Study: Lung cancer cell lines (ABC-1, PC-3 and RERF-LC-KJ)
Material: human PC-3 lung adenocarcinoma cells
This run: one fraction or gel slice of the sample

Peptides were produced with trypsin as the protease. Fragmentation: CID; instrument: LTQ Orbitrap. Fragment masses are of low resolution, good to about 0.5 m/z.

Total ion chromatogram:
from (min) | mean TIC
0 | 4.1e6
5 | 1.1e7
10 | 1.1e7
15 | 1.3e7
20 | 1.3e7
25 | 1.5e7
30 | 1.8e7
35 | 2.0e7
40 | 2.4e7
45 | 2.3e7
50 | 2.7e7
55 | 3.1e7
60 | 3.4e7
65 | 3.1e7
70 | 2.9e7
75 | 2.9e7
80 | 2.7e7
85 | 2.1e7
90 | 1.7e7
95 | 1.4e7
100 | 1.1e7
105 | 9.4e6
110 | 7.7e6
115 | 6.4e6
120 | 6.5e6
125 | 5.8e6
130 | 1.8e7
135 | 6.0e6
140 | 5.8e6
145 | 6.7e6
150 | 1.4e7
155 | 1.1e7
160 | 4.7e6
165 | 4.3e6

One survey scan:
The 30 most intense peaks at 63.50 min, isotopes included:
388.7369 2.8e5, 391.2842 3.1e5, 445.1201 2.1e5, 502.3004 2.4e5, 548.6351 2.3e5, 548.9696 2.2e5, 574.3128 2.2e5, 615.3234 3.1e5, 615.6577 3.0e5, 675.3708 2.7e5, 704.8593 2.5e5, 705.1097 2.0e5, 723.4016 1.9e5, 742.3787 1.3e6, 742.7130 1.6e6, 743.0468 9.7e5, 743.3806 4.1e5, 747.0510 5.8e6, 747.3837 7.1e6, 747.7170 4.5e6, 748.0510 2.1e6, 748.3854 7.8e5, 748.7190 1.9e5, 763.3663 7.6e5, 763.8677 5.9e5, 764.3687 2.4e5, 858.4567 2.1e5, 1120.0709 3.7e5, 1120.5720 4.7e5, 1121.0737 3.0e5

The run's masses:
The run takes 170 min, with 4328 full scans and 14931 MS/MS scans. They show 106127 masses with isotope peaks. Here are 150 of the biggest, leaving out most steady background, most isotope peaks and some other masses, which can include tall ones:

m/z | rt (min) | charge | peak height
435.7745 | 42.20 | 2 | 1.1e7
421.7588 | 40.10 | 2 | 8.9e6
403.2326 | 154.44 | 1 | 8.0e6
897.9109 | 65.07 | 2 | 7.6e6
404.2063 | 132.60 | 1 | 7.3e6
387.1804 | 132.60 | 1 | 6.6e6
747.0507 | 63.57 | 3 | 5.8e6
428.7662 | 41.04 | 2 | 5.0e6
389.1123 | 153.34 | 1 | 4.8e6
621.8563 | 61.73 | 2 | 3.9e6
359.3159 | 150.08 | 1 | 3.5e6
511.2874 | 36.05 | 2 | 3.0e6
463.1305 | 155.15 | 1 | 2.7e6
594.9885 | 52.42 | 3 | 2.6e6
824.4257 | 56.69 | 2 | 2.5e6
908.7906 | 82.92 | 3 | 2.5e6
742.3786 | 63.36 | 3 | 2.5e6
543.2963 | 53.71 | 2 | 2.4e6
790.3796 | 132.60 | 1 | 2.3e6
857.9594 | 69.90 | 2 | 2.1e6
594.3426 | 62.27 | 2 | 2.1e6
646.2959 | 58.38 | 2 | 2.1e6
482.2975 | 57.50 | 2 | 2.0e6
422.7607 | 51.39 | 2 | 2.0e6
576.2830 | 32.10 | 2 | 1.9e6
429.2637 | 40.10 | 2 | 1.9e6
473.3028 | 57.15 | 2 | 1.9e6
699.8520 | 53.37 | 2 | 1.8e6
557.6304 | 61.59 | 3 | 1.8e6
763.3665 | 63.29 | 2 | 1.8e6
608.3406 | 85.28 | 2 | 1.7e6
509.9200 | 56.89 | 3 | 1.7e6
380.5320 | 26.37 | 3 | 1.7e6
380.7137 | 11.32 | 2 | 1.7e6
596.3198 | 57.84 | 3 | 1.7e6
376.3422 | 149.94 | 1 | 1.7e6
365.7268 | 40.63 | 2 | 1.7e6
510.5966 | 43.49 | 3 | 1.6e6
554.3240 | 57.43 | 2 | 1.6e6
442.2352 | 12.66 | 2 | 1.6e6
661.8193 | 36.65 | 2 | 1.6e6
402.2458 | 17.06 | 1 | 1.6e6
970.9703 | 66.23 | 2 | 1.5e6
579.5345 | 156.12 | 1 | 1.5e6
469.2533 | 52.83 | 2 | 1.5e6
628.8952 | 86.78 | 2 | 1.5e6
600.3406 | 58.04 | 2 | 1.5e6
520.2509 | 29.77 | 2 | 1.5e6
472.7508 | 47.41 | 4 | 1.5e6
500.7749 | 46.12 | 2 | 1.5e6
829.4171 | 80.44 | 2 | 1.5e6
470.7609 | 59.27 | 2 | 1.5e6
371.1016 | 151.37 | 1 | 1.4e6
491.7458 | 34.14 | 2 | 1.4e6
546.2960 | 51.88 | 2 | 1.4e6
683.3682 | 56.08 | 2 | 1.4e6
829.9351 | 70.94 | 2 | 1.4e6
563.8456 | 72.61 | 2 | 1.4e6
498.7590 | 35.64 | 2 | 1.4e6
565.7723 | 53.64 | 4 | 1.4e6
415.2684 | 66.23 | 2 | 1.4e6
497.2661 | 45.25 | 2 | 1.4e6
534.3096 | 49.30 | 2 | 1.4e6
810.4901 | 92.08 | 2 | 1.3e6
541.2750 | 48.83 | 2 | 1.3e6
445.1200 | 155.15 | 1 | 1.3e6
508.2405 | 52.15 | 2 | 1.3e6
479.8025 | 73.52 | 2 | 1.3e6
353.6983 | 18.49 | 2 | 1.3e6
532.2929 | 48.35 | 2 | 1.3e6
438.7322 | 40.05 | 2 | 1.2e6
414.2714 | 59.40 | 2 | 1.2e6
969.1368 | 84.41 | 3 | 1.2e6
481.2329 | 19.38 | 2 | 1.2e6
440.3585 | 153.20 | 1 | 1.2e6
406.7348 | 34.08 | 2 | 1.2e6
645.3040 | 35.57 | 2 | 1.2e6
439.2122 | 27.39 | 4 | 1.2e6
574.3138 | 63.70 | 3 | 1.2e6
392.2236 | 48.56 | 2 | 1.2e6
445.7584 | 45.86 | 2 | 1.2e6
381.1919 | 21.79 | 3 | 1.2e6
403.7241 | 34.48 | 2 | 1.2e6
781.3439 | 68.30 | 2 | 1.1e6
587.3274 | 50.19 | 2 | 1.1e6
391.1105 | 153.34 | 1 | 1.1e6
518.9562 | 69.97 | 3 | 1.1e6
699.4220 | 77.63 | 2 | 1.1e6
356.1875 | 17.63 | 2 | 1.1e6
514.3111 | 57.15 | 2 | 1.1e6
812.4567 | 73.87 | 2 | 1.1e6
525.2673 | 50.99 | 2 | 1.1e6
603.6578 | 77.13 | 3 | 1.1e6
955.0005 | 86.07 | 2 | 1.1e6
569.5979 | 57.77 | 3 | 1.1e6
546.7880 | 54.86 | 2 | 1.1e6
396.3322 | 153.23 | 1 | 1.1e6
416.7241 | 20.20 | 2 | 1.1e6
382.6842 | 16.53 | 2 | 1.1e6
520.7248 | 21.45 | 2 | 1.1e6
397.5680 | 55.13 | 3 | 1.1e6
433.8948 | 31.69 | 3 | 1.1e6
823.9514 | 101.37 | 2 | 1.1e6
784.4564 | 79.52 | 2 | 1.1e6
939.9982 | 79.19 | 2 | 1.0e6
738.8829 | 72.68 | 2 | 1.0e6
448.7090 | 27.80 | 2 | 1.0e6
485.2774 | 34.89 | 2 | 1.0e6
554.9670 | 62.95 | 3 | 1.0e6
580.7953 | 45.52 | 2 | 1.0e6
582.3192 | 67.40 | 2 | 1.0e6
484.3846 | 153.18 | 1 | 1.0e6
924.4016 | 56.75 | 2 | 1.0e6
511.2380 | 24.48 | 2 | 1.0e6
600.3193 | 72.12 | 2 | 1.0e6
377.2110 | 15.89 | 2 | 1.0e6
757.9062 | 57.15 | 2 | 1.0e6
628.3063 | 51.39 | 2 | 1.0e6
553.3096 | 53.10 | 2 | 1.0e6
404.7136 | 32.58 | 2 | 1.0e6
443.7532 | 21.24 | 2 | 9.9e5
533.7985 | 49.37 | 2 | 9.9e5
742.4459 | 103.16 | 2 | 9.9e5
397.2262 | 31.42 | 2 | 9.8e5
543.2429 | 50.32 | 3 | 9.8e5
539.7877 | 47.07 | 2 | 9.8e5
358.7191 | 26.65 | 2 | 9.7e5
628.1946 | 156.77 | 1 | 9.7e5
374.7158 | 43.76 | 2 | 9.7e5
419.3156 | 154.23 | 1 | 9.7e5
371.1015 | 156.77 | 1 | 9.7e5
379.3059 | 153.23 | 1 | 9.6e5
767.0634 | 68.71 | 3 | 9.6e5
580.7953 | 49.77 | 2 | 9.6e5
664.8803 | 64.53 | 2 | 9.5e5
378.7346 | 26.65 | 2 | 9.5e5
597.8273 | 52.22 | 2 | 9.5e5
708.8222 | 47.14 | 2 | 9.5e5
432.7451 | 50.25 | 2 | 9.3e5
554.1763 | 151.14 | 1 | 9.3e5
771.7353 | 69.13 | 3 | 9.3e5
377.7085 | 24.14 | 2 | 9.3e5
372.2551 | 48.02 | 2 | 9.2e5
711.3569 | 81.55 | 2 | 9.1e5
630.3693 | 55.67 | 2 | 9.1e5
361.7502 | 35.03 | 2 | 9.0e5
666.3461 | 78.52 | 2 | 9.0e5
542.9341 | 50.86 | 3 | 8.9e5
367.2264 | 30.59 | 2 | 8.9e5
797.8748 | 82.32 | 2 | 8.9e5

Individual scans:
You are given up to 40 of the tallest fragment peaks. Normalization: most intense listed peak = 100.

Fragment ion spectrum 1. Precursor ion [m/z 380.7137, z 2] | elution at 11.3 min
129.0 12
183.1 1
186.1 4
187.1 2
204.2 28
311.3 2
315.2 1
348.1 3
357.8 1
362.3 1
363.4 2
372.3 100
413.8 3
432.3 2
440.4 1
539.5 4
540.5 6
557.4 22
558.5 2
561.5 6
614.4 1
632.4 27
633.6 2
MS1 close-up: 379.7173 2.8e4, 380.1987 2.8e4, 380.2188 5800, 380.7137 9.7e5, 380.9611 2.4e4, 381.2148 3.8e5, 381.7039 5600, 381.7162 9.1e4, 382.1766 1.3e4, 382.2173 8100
Annotated peaks:
y2 204.2
y5 561.5
y6 632.4
b5 557.4
y2-H2O 186.1
b3-H2O 311.3
b5-H2O 539.5
b5-NH3 540.5
b5 13C 558.5
y6 13C 633.6
Candidate: KAEVEGK (very high)
Protein: Heterogeneous nuclear ribonucleoprotein U (HNRNPU, Q00839)

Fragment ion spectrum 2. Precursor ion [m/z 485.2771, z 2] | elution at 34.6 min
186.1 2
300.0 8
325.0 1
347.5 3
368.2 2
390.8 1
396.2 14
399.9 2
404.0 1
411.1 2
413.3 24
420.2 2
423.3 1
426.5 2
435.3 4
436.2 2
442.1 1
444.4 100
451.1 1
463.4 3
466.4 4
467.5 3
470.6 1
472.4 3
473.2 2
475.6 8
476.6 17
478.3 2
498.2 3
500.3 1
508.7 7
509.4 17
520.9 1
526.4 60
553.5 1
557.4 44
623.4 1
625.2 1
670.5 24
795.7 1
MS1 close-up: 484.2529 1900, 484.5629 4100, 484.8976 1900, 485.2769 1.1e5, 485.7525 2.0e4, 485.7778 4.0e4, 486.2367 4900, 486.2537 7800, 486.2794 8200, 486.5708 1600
Annotated peaks:
y4 444.4
y5 557.4
y6 670.5
b5 413.3
b6 526.4
y4-H2O 426.5
b5-NH3 396.2
b6-NH3 509.4
precursor-H2O^2 476.6
Candidate: GGGQIIPTAR (very high)
Protein: Elongation factor 2 (EEF2, P13639) (or a close relative)

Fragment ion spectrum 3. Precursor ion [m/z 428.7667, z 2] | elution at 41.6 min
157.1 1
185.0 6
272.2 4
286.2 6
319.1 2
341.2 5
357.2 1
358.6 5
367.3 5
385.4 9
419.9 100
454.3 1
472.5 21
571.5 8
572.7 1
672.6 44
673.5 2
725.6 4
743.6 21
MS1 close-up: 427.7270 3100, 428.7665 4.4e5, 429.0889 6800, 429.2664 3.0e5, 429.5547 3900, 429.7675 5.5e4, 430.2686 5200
Annotated peaks:
y2 272.2
a3 286.2
y3 or b4 385.4
y4 or b5 472.5
precursor-H2O^2 419.9
Candidate: VTIASLPR (moderate)
Protein: Inositol 1,4,5-triphosphate receptor associated 2 (IRAG2, Q12912), if the peptide is right

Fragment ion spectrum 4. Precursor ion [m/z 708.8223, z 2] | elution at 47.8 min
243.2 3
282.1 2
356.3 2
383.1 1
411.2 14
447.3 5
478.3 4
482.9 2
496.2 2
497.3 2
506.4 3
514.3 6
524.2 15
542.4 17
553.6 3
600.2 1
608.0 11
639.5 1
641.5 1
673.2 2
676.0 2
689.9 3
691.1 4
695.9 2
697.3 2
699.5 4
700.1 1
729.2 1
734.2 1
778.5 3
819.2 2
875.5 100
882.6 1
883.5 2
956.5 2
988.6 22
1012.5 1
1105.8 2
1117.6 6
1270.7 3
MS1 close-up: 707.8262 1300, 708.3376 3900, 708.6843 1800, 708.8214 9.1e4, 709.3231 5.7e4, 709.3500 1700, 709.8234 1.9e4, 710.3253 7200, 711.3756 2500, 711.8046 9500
Annotated peaks:
y6 778.5
y7 875.5
y8 988.6
y9 1117.6
b5 542.4
b6 639.5
b8 883.5
b4-H2O 411.2
b5-H2O 524.2
a5 514.3
Candidate: EGLELPEDEEEK (very high)
Protein: Heat shock protein HSP 90-beta (HSP90AB1, P08238) (or a close relative)

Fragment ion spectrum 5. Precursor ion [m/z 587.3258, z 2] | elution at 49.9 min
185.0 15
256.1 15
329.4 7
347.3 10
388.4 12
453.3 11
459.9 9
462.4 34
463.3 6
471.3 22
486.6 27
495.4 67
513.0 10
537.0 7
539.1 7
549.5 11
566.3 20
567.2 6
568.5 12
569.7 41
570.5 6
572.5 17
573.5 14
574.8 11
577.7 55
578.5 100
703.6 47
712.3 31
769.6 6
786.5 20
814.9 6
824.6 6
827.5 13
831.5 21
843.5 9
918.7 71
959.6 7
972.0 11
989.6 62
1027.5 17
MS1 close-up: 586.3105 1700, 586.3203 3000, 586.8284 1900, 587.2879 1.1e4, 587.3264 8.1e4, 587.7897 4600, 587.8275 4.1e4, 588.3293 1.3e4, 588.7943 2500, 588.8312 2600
Annotated peaks:
y3 347.3
y4 462.4
y6 703.6
y7 831.5
y8 918.7
y8^2 459.9
y9 989.6
y9^2 495.4
b2 185.0
b3 256.1
b5 471.3
b7 712.3
b8 827.5
b10 1027.5
y3-H2O 329.4
y5-H2O 572.5
b5-H2O 453.3
b6-H2O 566.3
precursor-H2O^2 578.5
y4 13C 463.3
b6-H2O 13C 567.2
Candidate: ALASQLQDSLK (very high)
Protein: Vinculin (VCL, P18206)

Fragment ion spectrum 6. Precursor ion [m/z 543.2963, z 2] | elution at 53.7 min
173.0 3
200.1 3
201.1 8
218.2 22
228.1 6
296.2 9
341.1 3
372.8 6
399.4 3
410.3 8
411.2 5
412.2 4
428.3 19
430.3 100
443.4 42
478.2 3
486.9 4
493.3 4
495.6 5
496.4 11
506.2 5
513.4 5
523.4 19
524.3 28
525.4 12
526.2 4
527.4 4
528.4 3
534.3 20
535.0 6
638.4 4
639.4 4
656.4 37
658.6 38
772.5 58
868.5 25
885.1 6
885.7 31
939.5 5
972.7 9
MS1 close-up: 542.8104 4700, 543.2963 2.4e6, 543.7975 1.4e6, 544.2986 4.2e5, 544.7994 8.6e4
Annotated peaks:
y2 218.2
y4 430.3
y6 658.6
y7 772.5
y8 885.7
y8^2 443.4
y9 972.7
y9^2 486.9
b2 201.1
b4 428.3
b6 656.4
b8 868.5
b9 939.5
y2-H2O 200.1
y5-H2O 527.4
b3-H2O 296.2
b4-H2O 410.3
b5-H2O 523.4
b5-NH3 524.3
b6-H2O 638.4
b6-NH3 639.4
a5 513.4
precursor-H2O^2 534.3
b5-NH3 13C 525.4
Candidate: LSLNIDPDAK (very high)
Protein: Endoplasmin (HSP90B1, P14625)

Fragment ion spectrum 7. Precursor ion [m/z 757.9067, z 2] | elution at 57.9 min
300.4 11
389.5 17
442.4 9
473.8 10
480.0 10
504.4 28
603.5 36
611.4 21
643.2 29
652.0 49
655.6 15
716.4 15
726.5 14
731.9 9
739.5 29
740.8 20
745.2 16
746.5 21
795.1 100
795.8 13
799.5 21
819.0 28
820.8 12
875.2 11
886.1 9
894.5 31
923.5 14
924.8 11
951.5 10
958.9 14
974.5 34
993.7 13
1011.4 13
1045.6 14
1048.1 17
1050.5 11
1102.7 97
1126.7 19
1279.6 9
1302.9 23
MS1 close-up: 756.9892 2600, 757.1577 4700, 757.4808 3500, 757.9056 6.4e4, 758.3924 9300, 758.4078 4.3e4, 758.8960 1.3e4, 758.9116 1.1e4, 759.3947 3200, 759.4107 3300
Annotated peaks:
y4 389.5
y5 504.4
y6 603.5
y7 716.4
y9 974.5
y10 1045.6
y11 1102.7
y13 1302.9
y13^2 652.0
b3 300.4
b8 799.5
b11 1126.7
b9-H2O 894.5
b10-H2O 993.7
a5 442.4
Candidate: LVSIGAEEIVDGNAK (very high)
Protein: Alpha-actinin-4 (ACTN4, O43707)

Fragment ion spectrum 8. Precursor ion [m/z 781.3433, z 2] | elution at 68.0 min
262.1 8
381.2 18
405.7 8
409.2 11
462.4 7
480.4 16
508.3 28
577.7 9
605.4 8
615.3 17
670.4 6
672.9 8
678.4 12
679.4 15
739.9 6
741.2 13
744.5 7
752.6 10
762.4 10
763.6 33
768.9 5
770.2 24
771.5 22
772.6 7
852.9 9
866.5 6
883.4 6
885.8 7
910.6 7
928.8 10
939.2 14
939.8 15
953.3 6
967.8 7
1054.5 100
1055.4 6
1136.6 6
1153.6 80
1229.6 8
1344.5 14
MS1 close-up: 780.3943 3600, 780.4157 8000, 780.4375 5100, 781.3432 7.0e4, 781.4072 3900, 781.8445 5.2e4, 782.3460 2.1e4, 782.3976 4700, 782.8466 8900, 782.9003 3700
Annotated peaks:
y4 462.4
y6 678.4
y8 939.2
y9 1054.5
y10 1153.6
y10^2 577.7
y12^2 679.4
b3 262.1
b4 409.2
b5 508.3
b7 770.2
b11 1229.6
b12 1344.5
y10-NH3 1136.6
y12-H2O^2 670.4
b6-H2O 605.4
b8-H2O 866.5
a4 381.2
a5 480.4
y9 13C 1055.4
Candidate: GFGFVDFNSEEDAK (very high)
Protein: Nucleolin (NCL, P19338)

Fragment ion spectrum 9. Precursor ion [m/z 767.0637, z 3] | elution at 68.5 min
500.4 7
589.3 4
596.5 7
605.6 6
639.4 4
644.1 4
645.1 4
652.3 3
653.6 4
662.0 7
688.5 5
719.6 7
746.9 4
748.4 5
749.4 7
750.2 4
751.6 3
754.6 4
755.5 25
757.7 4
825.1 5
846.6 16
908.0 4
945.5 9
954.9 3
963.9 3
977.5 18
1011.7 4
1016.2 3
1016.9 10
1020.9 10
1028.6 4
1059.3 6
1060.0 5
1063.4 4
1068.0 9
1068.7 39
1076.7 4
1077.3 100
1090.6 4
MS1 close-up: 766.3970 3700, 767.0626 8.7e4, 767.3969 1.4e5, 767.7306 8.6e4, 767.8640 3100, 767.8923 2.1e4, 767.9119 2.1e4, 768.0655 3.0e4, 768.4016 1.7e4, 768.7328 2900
Annotated peaks:
y6 748.4
y8 977.5
b12^2 662.0
b17^2 963.9
b18^2 1020.9
b19^2 1077.3
b19-H2O^2 1068.0
Candidate: IITHPNFNGNTLDNDIM(ox)LIK (high)
Protein: Trypsin (P00761, Sus scrofa), a common contaminant

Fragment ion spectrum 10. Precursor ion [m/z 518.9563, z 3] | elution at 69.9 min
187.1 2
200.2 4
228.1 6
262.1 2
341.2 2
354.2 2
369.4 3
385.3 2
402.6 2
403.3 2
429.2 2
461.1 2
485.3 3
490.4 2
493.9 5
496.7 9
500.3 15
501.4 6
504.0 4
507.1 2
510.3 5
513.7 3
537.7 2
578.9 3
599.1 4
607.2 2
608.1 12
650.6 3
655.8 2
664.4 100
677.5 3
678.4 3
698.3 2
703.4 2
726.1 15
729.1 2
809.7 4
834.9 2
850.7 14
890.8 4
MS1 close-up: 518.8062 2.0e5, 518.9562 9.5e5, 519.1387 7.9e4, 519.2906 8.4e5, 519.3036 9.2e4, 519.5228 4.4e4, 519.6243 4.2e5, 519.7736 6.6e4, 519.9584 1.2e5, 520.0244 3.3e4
Annotated peaks:
y3^2 187.1
y6 698.3
y10^2 608.1
y11^2 664.4
b2 228.1
b3 341.2
y4-NH3 485.3
a2 200.2
Candidate: NLLESYHVPELIK (high)
Protein: Leucine-rich PPR motif-containing protein, mitochondrial (LRPPRC, P42704)

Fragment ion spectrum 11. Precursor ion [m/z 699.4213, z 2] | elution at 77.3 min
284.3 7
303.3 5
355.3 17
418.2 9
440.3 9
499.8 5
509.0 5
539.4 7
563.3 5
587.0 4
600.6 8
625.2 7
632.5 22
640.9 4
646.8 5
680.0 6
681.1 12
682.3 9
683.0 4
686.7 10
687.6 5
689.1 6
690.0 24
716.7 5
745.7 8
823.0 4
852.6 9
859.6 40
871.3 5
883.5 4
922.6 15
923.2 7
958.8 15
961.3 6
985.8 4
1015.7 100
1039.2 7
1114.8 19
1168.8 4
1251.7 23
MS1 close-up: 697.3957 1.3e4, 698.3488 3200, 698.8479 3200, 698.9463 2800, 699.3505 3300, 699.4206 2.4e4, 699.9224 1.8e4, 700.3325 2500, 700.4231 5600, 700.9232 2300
Annotated peaks:
y3 303.3
y4 418.2
y6 632.5
y7 745.7
y8 859.6
y9 958.8
y10 1015.7
y11 1114.8
b3 284.3
b5 440.3
b6 539.4
b13 1251.7
a4 355.3
Candidate: LGLVGVNLTLDGVK (very high)
Protein: ATP-citrate synthase (ACLY, P53396)

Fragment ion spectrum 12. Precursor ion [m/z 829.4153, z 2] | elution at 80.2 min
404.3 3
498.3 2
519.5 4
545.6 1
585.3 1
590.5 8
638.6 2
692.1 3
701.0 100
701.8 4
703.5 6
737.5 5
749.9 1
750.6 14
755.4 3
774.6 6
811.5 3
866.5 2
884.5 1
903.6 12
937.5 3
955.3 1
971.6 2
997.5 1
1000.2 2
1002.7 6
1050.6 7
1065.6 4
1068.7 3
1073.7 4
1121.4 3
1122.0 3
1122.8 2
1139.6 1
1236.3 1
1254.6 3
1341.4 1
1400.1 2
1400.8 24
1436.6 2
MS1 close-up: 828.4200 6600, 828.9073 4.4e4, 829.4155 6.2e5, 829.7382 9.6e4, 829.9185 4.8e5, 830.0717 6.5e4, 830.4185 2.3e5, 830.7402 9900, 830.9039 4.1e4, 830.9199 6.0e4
Annotated peaks:
y4 404.3
y5 519.5
y6 590.5
y7 703.5
y8 774.6
y9 903.6
y10 1002.7
y11 1073.7
y14 1400.8
y14^2 701.0
y15^2 750.6
b6 585.3
b8 755.4
b9 884.5
b11 1068.7
b12 1139.6
b13 1254.6
y14-H2O^2 692.1
b8-H2O 737.5
b9-H2O 866.5
b10-H2O 937.5
b11-H2O 1050.6
Candidate: GTVPDDAVEALADSLGK (very high)
Protein: Calpastatin (CAST, P20810)

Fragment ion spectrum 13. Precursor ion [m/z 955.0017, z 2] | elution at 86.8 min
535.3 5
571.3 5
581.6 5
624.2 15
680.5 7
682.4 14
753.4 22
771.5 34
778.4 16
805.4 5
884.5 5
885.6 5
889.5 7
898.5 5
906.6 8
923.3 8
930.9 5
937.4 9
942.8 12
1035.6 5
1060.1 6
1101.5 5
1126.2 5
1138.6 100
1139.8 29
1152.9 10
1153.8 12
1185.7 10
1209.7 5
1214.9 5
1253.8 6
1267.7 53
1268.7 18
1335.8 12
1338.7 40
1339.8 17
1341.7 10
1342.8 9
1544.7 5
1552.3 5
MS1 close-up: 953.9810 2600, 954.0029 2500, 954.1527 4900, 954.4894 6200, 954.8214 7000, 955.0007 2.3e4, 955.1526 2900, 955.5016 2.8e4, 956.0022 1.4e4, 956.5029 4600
Annotated peaks:
y6 680.5
y10 1138.6
y11 1267.7
y12 1338.7
y15^2 805.4
b6 571.3
b8 771.5
b15 1544.7
b8-H2O 753.4
y10 13C 1139.8
y11 13C 1268.7
y12 13C 1339.8
Candidate: SLVASLAEPDFVVTDFAK (high)
Protein: Ubiquitin-like modifier-activating enzyme 1 (UBA1, P22314)

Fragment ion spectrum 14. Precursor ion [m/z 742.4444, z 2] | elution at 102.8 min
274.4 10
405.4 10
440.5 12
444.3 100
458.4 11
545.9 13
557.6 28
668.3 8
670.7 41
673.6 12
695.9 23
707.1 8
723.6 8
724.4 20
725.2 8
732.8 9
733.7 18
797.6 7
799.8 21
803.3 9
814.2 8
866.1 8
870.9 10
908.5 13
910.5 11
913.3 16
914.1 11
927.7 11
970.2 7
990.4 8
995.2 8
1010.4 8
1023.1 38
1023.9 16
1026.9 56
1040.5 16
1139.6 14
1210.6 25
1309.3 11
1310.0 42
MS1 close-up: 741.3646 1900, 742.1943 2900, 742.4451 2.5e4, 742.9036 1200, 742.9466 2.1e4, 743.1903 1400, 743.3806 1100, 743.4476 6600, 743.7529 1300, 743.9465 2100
Annotated peaks:
y2 274.4
y4 444.3
y5 557.6
y6 670.7
y7 799.8
y9 1026.9
b5 458.4
b9 927.7
b13 1310.0
b5-H2O 440.5
b8-NH3 797.6
precursor-H2O^2 733.7
Candidate: ISGSILNELIGLVR (very high)
Protein: Cullin-associated NEDD8-dissociated protein 1 (CAND1, Q86VP6)

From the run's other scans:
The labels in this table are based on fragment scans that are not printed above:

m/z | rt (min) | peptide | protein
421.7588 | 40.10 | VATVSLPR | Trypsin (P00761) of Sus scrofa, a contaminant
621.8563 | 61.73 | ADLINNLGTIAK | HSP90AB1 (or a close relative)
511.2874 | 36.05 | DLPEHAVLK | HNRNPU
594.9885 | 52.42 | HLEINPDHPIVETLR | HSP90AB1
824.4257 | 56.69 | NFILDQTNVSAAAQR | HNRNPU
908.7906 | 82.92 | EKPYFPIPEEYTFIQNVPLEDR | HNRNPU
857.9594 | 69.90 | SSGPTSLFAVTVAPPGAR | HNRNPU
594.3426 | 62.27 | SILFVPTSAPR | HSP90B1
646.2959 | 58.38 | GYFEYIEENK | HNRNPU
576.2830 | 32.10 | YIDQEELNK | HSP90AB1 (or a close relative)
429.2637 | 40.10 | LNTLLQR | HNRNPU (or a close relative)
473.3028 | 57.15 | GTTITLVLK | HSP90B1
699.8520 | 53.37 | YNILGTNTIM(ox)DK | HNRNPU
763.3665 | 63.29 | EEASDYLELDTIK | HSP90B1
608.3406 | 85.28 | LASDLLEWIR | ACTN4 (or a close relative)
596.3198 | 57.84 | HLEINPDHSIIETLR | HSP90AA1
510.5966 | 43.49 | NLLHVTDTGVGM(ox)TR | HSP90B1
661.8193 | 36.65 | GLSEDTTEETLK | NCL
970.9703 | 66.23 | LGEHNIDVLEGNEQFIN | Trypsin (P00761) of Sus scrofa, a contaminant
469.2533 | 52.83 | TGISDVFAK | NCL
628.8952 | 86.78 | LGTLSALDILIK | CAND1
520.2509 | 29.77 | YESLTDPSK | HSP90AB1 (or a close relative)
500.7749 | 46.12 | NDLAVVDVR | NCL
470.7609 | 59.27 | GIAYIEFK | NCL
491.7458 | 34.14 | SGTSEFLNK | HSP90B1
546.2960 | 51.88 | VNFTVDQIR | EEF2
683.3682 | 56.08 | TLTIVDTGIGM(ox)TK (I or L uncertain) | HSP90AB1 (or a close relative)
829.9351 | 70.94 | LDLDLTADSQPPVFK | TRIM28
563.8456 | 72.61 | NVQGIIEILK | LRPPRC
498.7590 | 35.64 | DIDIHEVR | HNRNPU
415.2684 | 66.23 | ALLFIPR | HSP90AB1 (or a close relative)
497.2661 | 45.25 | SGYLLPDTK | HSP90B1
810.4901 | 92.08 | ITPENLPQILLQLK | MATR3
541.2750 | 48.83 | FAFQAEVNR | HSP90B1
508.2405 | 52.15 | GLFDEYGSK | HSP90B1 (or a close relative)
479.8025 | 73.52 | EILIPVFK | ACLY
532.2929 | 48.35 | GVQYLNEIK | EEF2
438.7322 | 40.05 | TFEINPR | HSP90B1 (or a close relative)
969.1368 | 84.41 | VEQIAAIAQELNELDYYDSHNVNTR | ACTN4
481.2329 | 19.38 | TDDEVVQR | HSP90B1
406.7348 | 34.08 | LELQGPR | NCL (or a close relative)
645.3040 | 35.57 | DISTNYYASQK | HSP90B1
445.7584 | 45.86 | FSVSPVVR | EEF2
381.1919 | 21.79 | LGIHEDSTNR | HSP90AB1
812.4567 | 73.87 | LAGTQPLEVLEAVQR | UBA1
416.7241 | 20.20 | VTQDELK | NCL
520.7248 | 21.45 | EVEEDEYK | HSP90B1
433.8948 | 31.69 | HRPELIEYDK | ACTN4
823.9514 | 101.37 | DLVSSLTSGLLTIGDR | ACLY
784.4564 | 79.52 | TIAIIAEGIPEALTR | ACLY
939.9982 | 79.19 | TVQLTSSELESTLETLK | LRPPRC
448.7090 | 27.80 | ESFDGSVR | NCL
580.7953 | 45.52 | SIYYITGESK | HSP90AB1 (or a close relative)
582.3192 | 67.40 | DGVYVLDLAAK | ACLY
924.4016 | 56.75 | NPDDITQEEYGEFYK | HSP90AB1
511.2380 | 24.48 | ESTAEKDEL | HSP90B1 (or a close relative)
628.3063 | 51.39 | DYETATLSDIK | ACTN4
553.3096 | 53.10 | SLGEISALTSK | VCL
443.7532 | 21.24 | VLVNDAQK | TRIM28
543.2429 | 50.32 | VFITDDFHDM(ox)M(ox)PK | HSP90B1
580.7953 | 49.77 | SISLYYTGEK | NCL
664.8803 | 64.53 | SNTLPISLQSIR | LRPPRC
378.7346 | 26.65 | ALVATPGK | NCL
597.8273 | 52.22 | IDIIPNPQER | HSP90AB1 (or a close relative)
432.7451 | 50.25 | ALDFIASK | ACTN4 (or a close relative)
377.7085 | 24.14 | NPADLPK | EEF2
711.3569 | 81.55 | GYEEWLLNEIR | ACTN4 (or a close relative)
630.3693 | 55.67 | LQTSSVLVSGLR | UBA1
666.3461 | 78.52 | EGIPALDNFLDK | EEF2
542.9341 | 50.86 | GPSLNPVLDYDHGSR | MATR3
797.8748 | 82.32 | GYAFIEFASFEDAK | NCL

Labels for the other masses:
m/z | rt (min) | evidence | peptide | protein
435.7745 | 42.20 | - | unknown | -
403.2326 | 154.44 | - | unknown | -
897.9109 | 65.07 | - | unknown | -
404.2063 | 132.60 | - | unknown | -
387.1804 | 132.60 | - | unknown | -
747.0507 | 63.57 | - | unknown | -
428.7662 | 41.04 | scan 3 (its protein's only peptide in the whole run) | VTIASLPR (uncertain) | IRAG2, if the peptide is right (rests on one peptide)
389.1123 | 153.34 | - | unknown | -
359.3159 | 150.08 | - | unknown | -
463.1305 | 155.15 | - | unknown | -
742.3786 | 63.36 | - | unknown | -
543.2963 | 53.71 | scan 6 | LSLNIDPDAK | HSP90B1
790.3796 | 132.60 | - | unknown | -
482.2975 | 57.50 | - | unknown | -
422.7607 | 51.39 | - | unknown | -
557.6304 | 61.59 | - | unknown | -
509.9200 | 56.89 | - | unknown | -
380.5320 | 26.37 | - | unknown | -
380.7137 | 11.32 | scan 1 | KAEVEGK | HNRNPU
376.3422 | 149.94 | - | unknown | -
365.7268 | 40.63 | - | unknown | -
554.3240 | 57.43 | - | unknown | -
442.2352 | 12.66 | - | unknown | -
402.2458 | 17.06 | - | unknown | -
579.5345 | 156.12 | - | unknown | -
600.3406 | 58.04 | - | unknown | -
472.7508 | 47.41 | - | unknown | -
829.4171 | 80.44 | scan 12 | GTVPDDAVEALADSLGK | CAST
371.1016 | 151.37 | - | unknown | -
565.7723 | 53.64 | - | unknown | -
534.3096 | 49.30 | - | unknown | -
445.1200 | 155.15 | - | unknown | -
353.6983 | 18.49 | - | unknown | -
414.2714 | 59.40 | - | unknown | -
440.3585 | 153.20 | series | likely an ethoxylated polymer, one of a series with steps of C2H4O | -
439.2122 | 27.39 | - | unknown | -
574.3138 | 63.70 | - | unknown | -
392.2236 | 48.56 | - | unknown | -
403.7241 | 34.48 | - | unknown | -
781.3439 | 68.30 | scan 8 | GFGFVDFNSEEDAK | NCL
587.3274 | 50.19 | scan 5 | ALASQLQDSLK | VCL
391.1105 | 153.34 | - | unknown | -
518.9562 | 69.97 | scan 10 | NLLESYHVPELIK | LRPPRC
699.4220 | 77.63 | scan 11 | LGLVGVNLTLDGVK | ACLY
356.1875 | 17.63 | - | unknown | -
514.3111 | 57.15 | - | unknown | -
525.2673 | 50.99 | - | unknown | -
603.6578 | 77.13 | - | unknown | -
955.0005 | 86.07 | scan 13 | SLVASLAEPDFVVTDFAK | UBA1
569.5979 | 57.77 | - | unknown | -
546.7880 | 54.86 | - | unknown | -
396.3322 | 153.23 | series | likely an ethoxylated polymer, one of a series with steps of C2H4O | -
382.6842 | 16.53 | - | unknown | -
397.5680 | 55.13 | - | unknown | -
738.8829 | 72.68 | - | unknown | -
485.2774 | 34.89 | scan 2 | GGGQIIPTAR | EEF2 (or a close relative)
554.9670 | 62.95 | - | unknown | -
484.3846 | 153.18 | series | likely an ethoxylated polymer, one of a series with steps of C2H4O | -
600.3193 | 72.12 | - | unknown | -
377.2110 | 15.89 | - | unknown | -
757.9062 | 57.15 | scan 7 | LVSIGAEEIVDGNAK | ACTN4
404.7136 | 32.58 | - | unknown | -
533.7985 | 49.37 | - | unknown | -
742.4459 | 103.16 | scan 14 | ISGSILNELIGLVR | CAND1
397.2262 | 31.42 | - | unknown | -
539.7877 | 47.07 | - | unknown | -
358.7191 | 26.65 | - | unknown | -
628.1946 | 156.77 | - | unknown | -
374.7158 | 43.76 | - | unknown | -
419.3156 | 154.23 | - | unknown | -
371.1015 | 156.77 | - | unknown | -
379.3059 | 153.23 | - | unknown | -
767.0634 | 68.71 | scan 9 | IITHPNFNGNTLDNDIM(ox)LIK | Trypsin (P00761) of Sus scrofa, a contaminant
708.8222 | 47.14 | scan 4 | EGLELPEDEEEK | HSP90AB1 (or a close relative)
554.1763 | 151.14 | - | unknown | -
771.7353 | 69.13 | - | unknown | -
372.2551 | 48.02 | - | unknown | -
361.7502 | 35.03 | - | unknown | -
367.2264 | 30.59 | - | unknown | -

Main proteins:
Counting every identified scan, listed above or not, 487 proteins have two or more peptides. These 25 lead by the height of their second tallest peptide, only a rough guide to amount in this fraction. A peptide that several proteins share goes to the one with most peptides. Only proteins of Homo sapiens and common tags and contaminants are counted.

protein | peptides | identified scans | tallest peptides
Heat shock protein HSP 90-beta (HSP90AB1, P08238) | 36 | 54 | 3.9e6 3.9e6 2.6e6
Trypsin (P00761, Sus scrofa), a common contaminant | 9 | 22 | 8.9e6 3.6e6 1.5e6
Endoplasmin (HSP90B1, P14625) | 47 | 77 | 4.1e6 2.7e6 2.4e6
Heterogeneous nuclear ribonucleoprotein U (HNRNPU, Q00839) | 33 | 56 | 3.0e6 2.5e6 2.5e6
Alpha-actinin-4 (ACTN4, O43707) | 57 | 89 | 1.9e6 1.7e6 1.7e6
Nucleolin (NCL, P19338) | 23 | 41 | 1.6e6 1.6e6 1.5e6
Elongation factor 2 (EEF2, P13639) | 41 | 61 | 1.4e6 1.3e6 1.2e6
Leucine-rich PPR motif-containing protein, mitochondrial (LRPPRC, P42704) | 65 | 94 | 1.4e6 1.1e6 1.0e6
ATP-citrate synthase (ACLY, P53396) | 50 | 81 | 1.3e6 1.1e6 1.1e6
Ubiquitin-like modifier-activating enzyme 1 (UBA1, P22314) | 32 | 49 | 1.1e6 1.1e6 9.1e5
Vinculin (VCL, P18206) | 52 | 75 | 1.1e6 1.0e6 8.9e5
Cullin-associated NEDD8-dissociated protein 1 (CAND1, Q86VP6) | 33 | 50 | 1.5e6 1.0e6 9.9e5
Transcription intermediary factor 1-beta (TRIM28, Q13263) | 28 | 53 | 1.4e6 9.9e5 9.6e5
Matrin-3 (MATR3, P43243) | 32 | 45 | 1.3e6 8.9e5 7.0e5
Neutral alpha-glucosidase AB (GANAB, Q14697) | 35 | 53 | 1.6e6 8.7e5 7.8e5
Ubiquitin-ribosomal protein eL40 fusion protein (UBA52, P62987) (or a close relative) | 2 | 2 | 2.0e6 8.5e5
Fatty acid synthase (FASN, P49327) | 69 | 81 | 8.4e5 8.3e5 5.5e5
Heat shock protein HSP 90-alpha (HSP90AA1, P07900) | 18 | 31 | 1.7e6 8.1e5 7.9e5
Alanine--tRNA ligase, cytoplasmic (AARS1, P49588) | 44 | 64 | 8.4e5 7.6e5 7.1e5
Calpastatin (CAST, P20810) | 29 | 42 | 1.5e6 7.5e5 6.3e5
Exportin-2 (CSE1L, P55060) | 30 | 42 | 8.6e5 7.2e5 7.1e5
Hypoxia up-regulated protein 1 (HYOU1, Q9Y4L1) | 42 | 69 | 8.0e5 6.8e5 6.8e5
Heat shock 70 kDa protein 4 (HSPA4, P34932) | 35 | 47 | 6.9e5 6.4e5 6.0e5
Elongation factor 1-alpha 1 (EEF1A1, P68104) (or a close relative) | 8 | 10 | 7.0e5 6.4e5 5.3e5
Exportin-1 (XPO1, O14980) | 32 | 44 | 6.1e5 5.8e5 5.5e5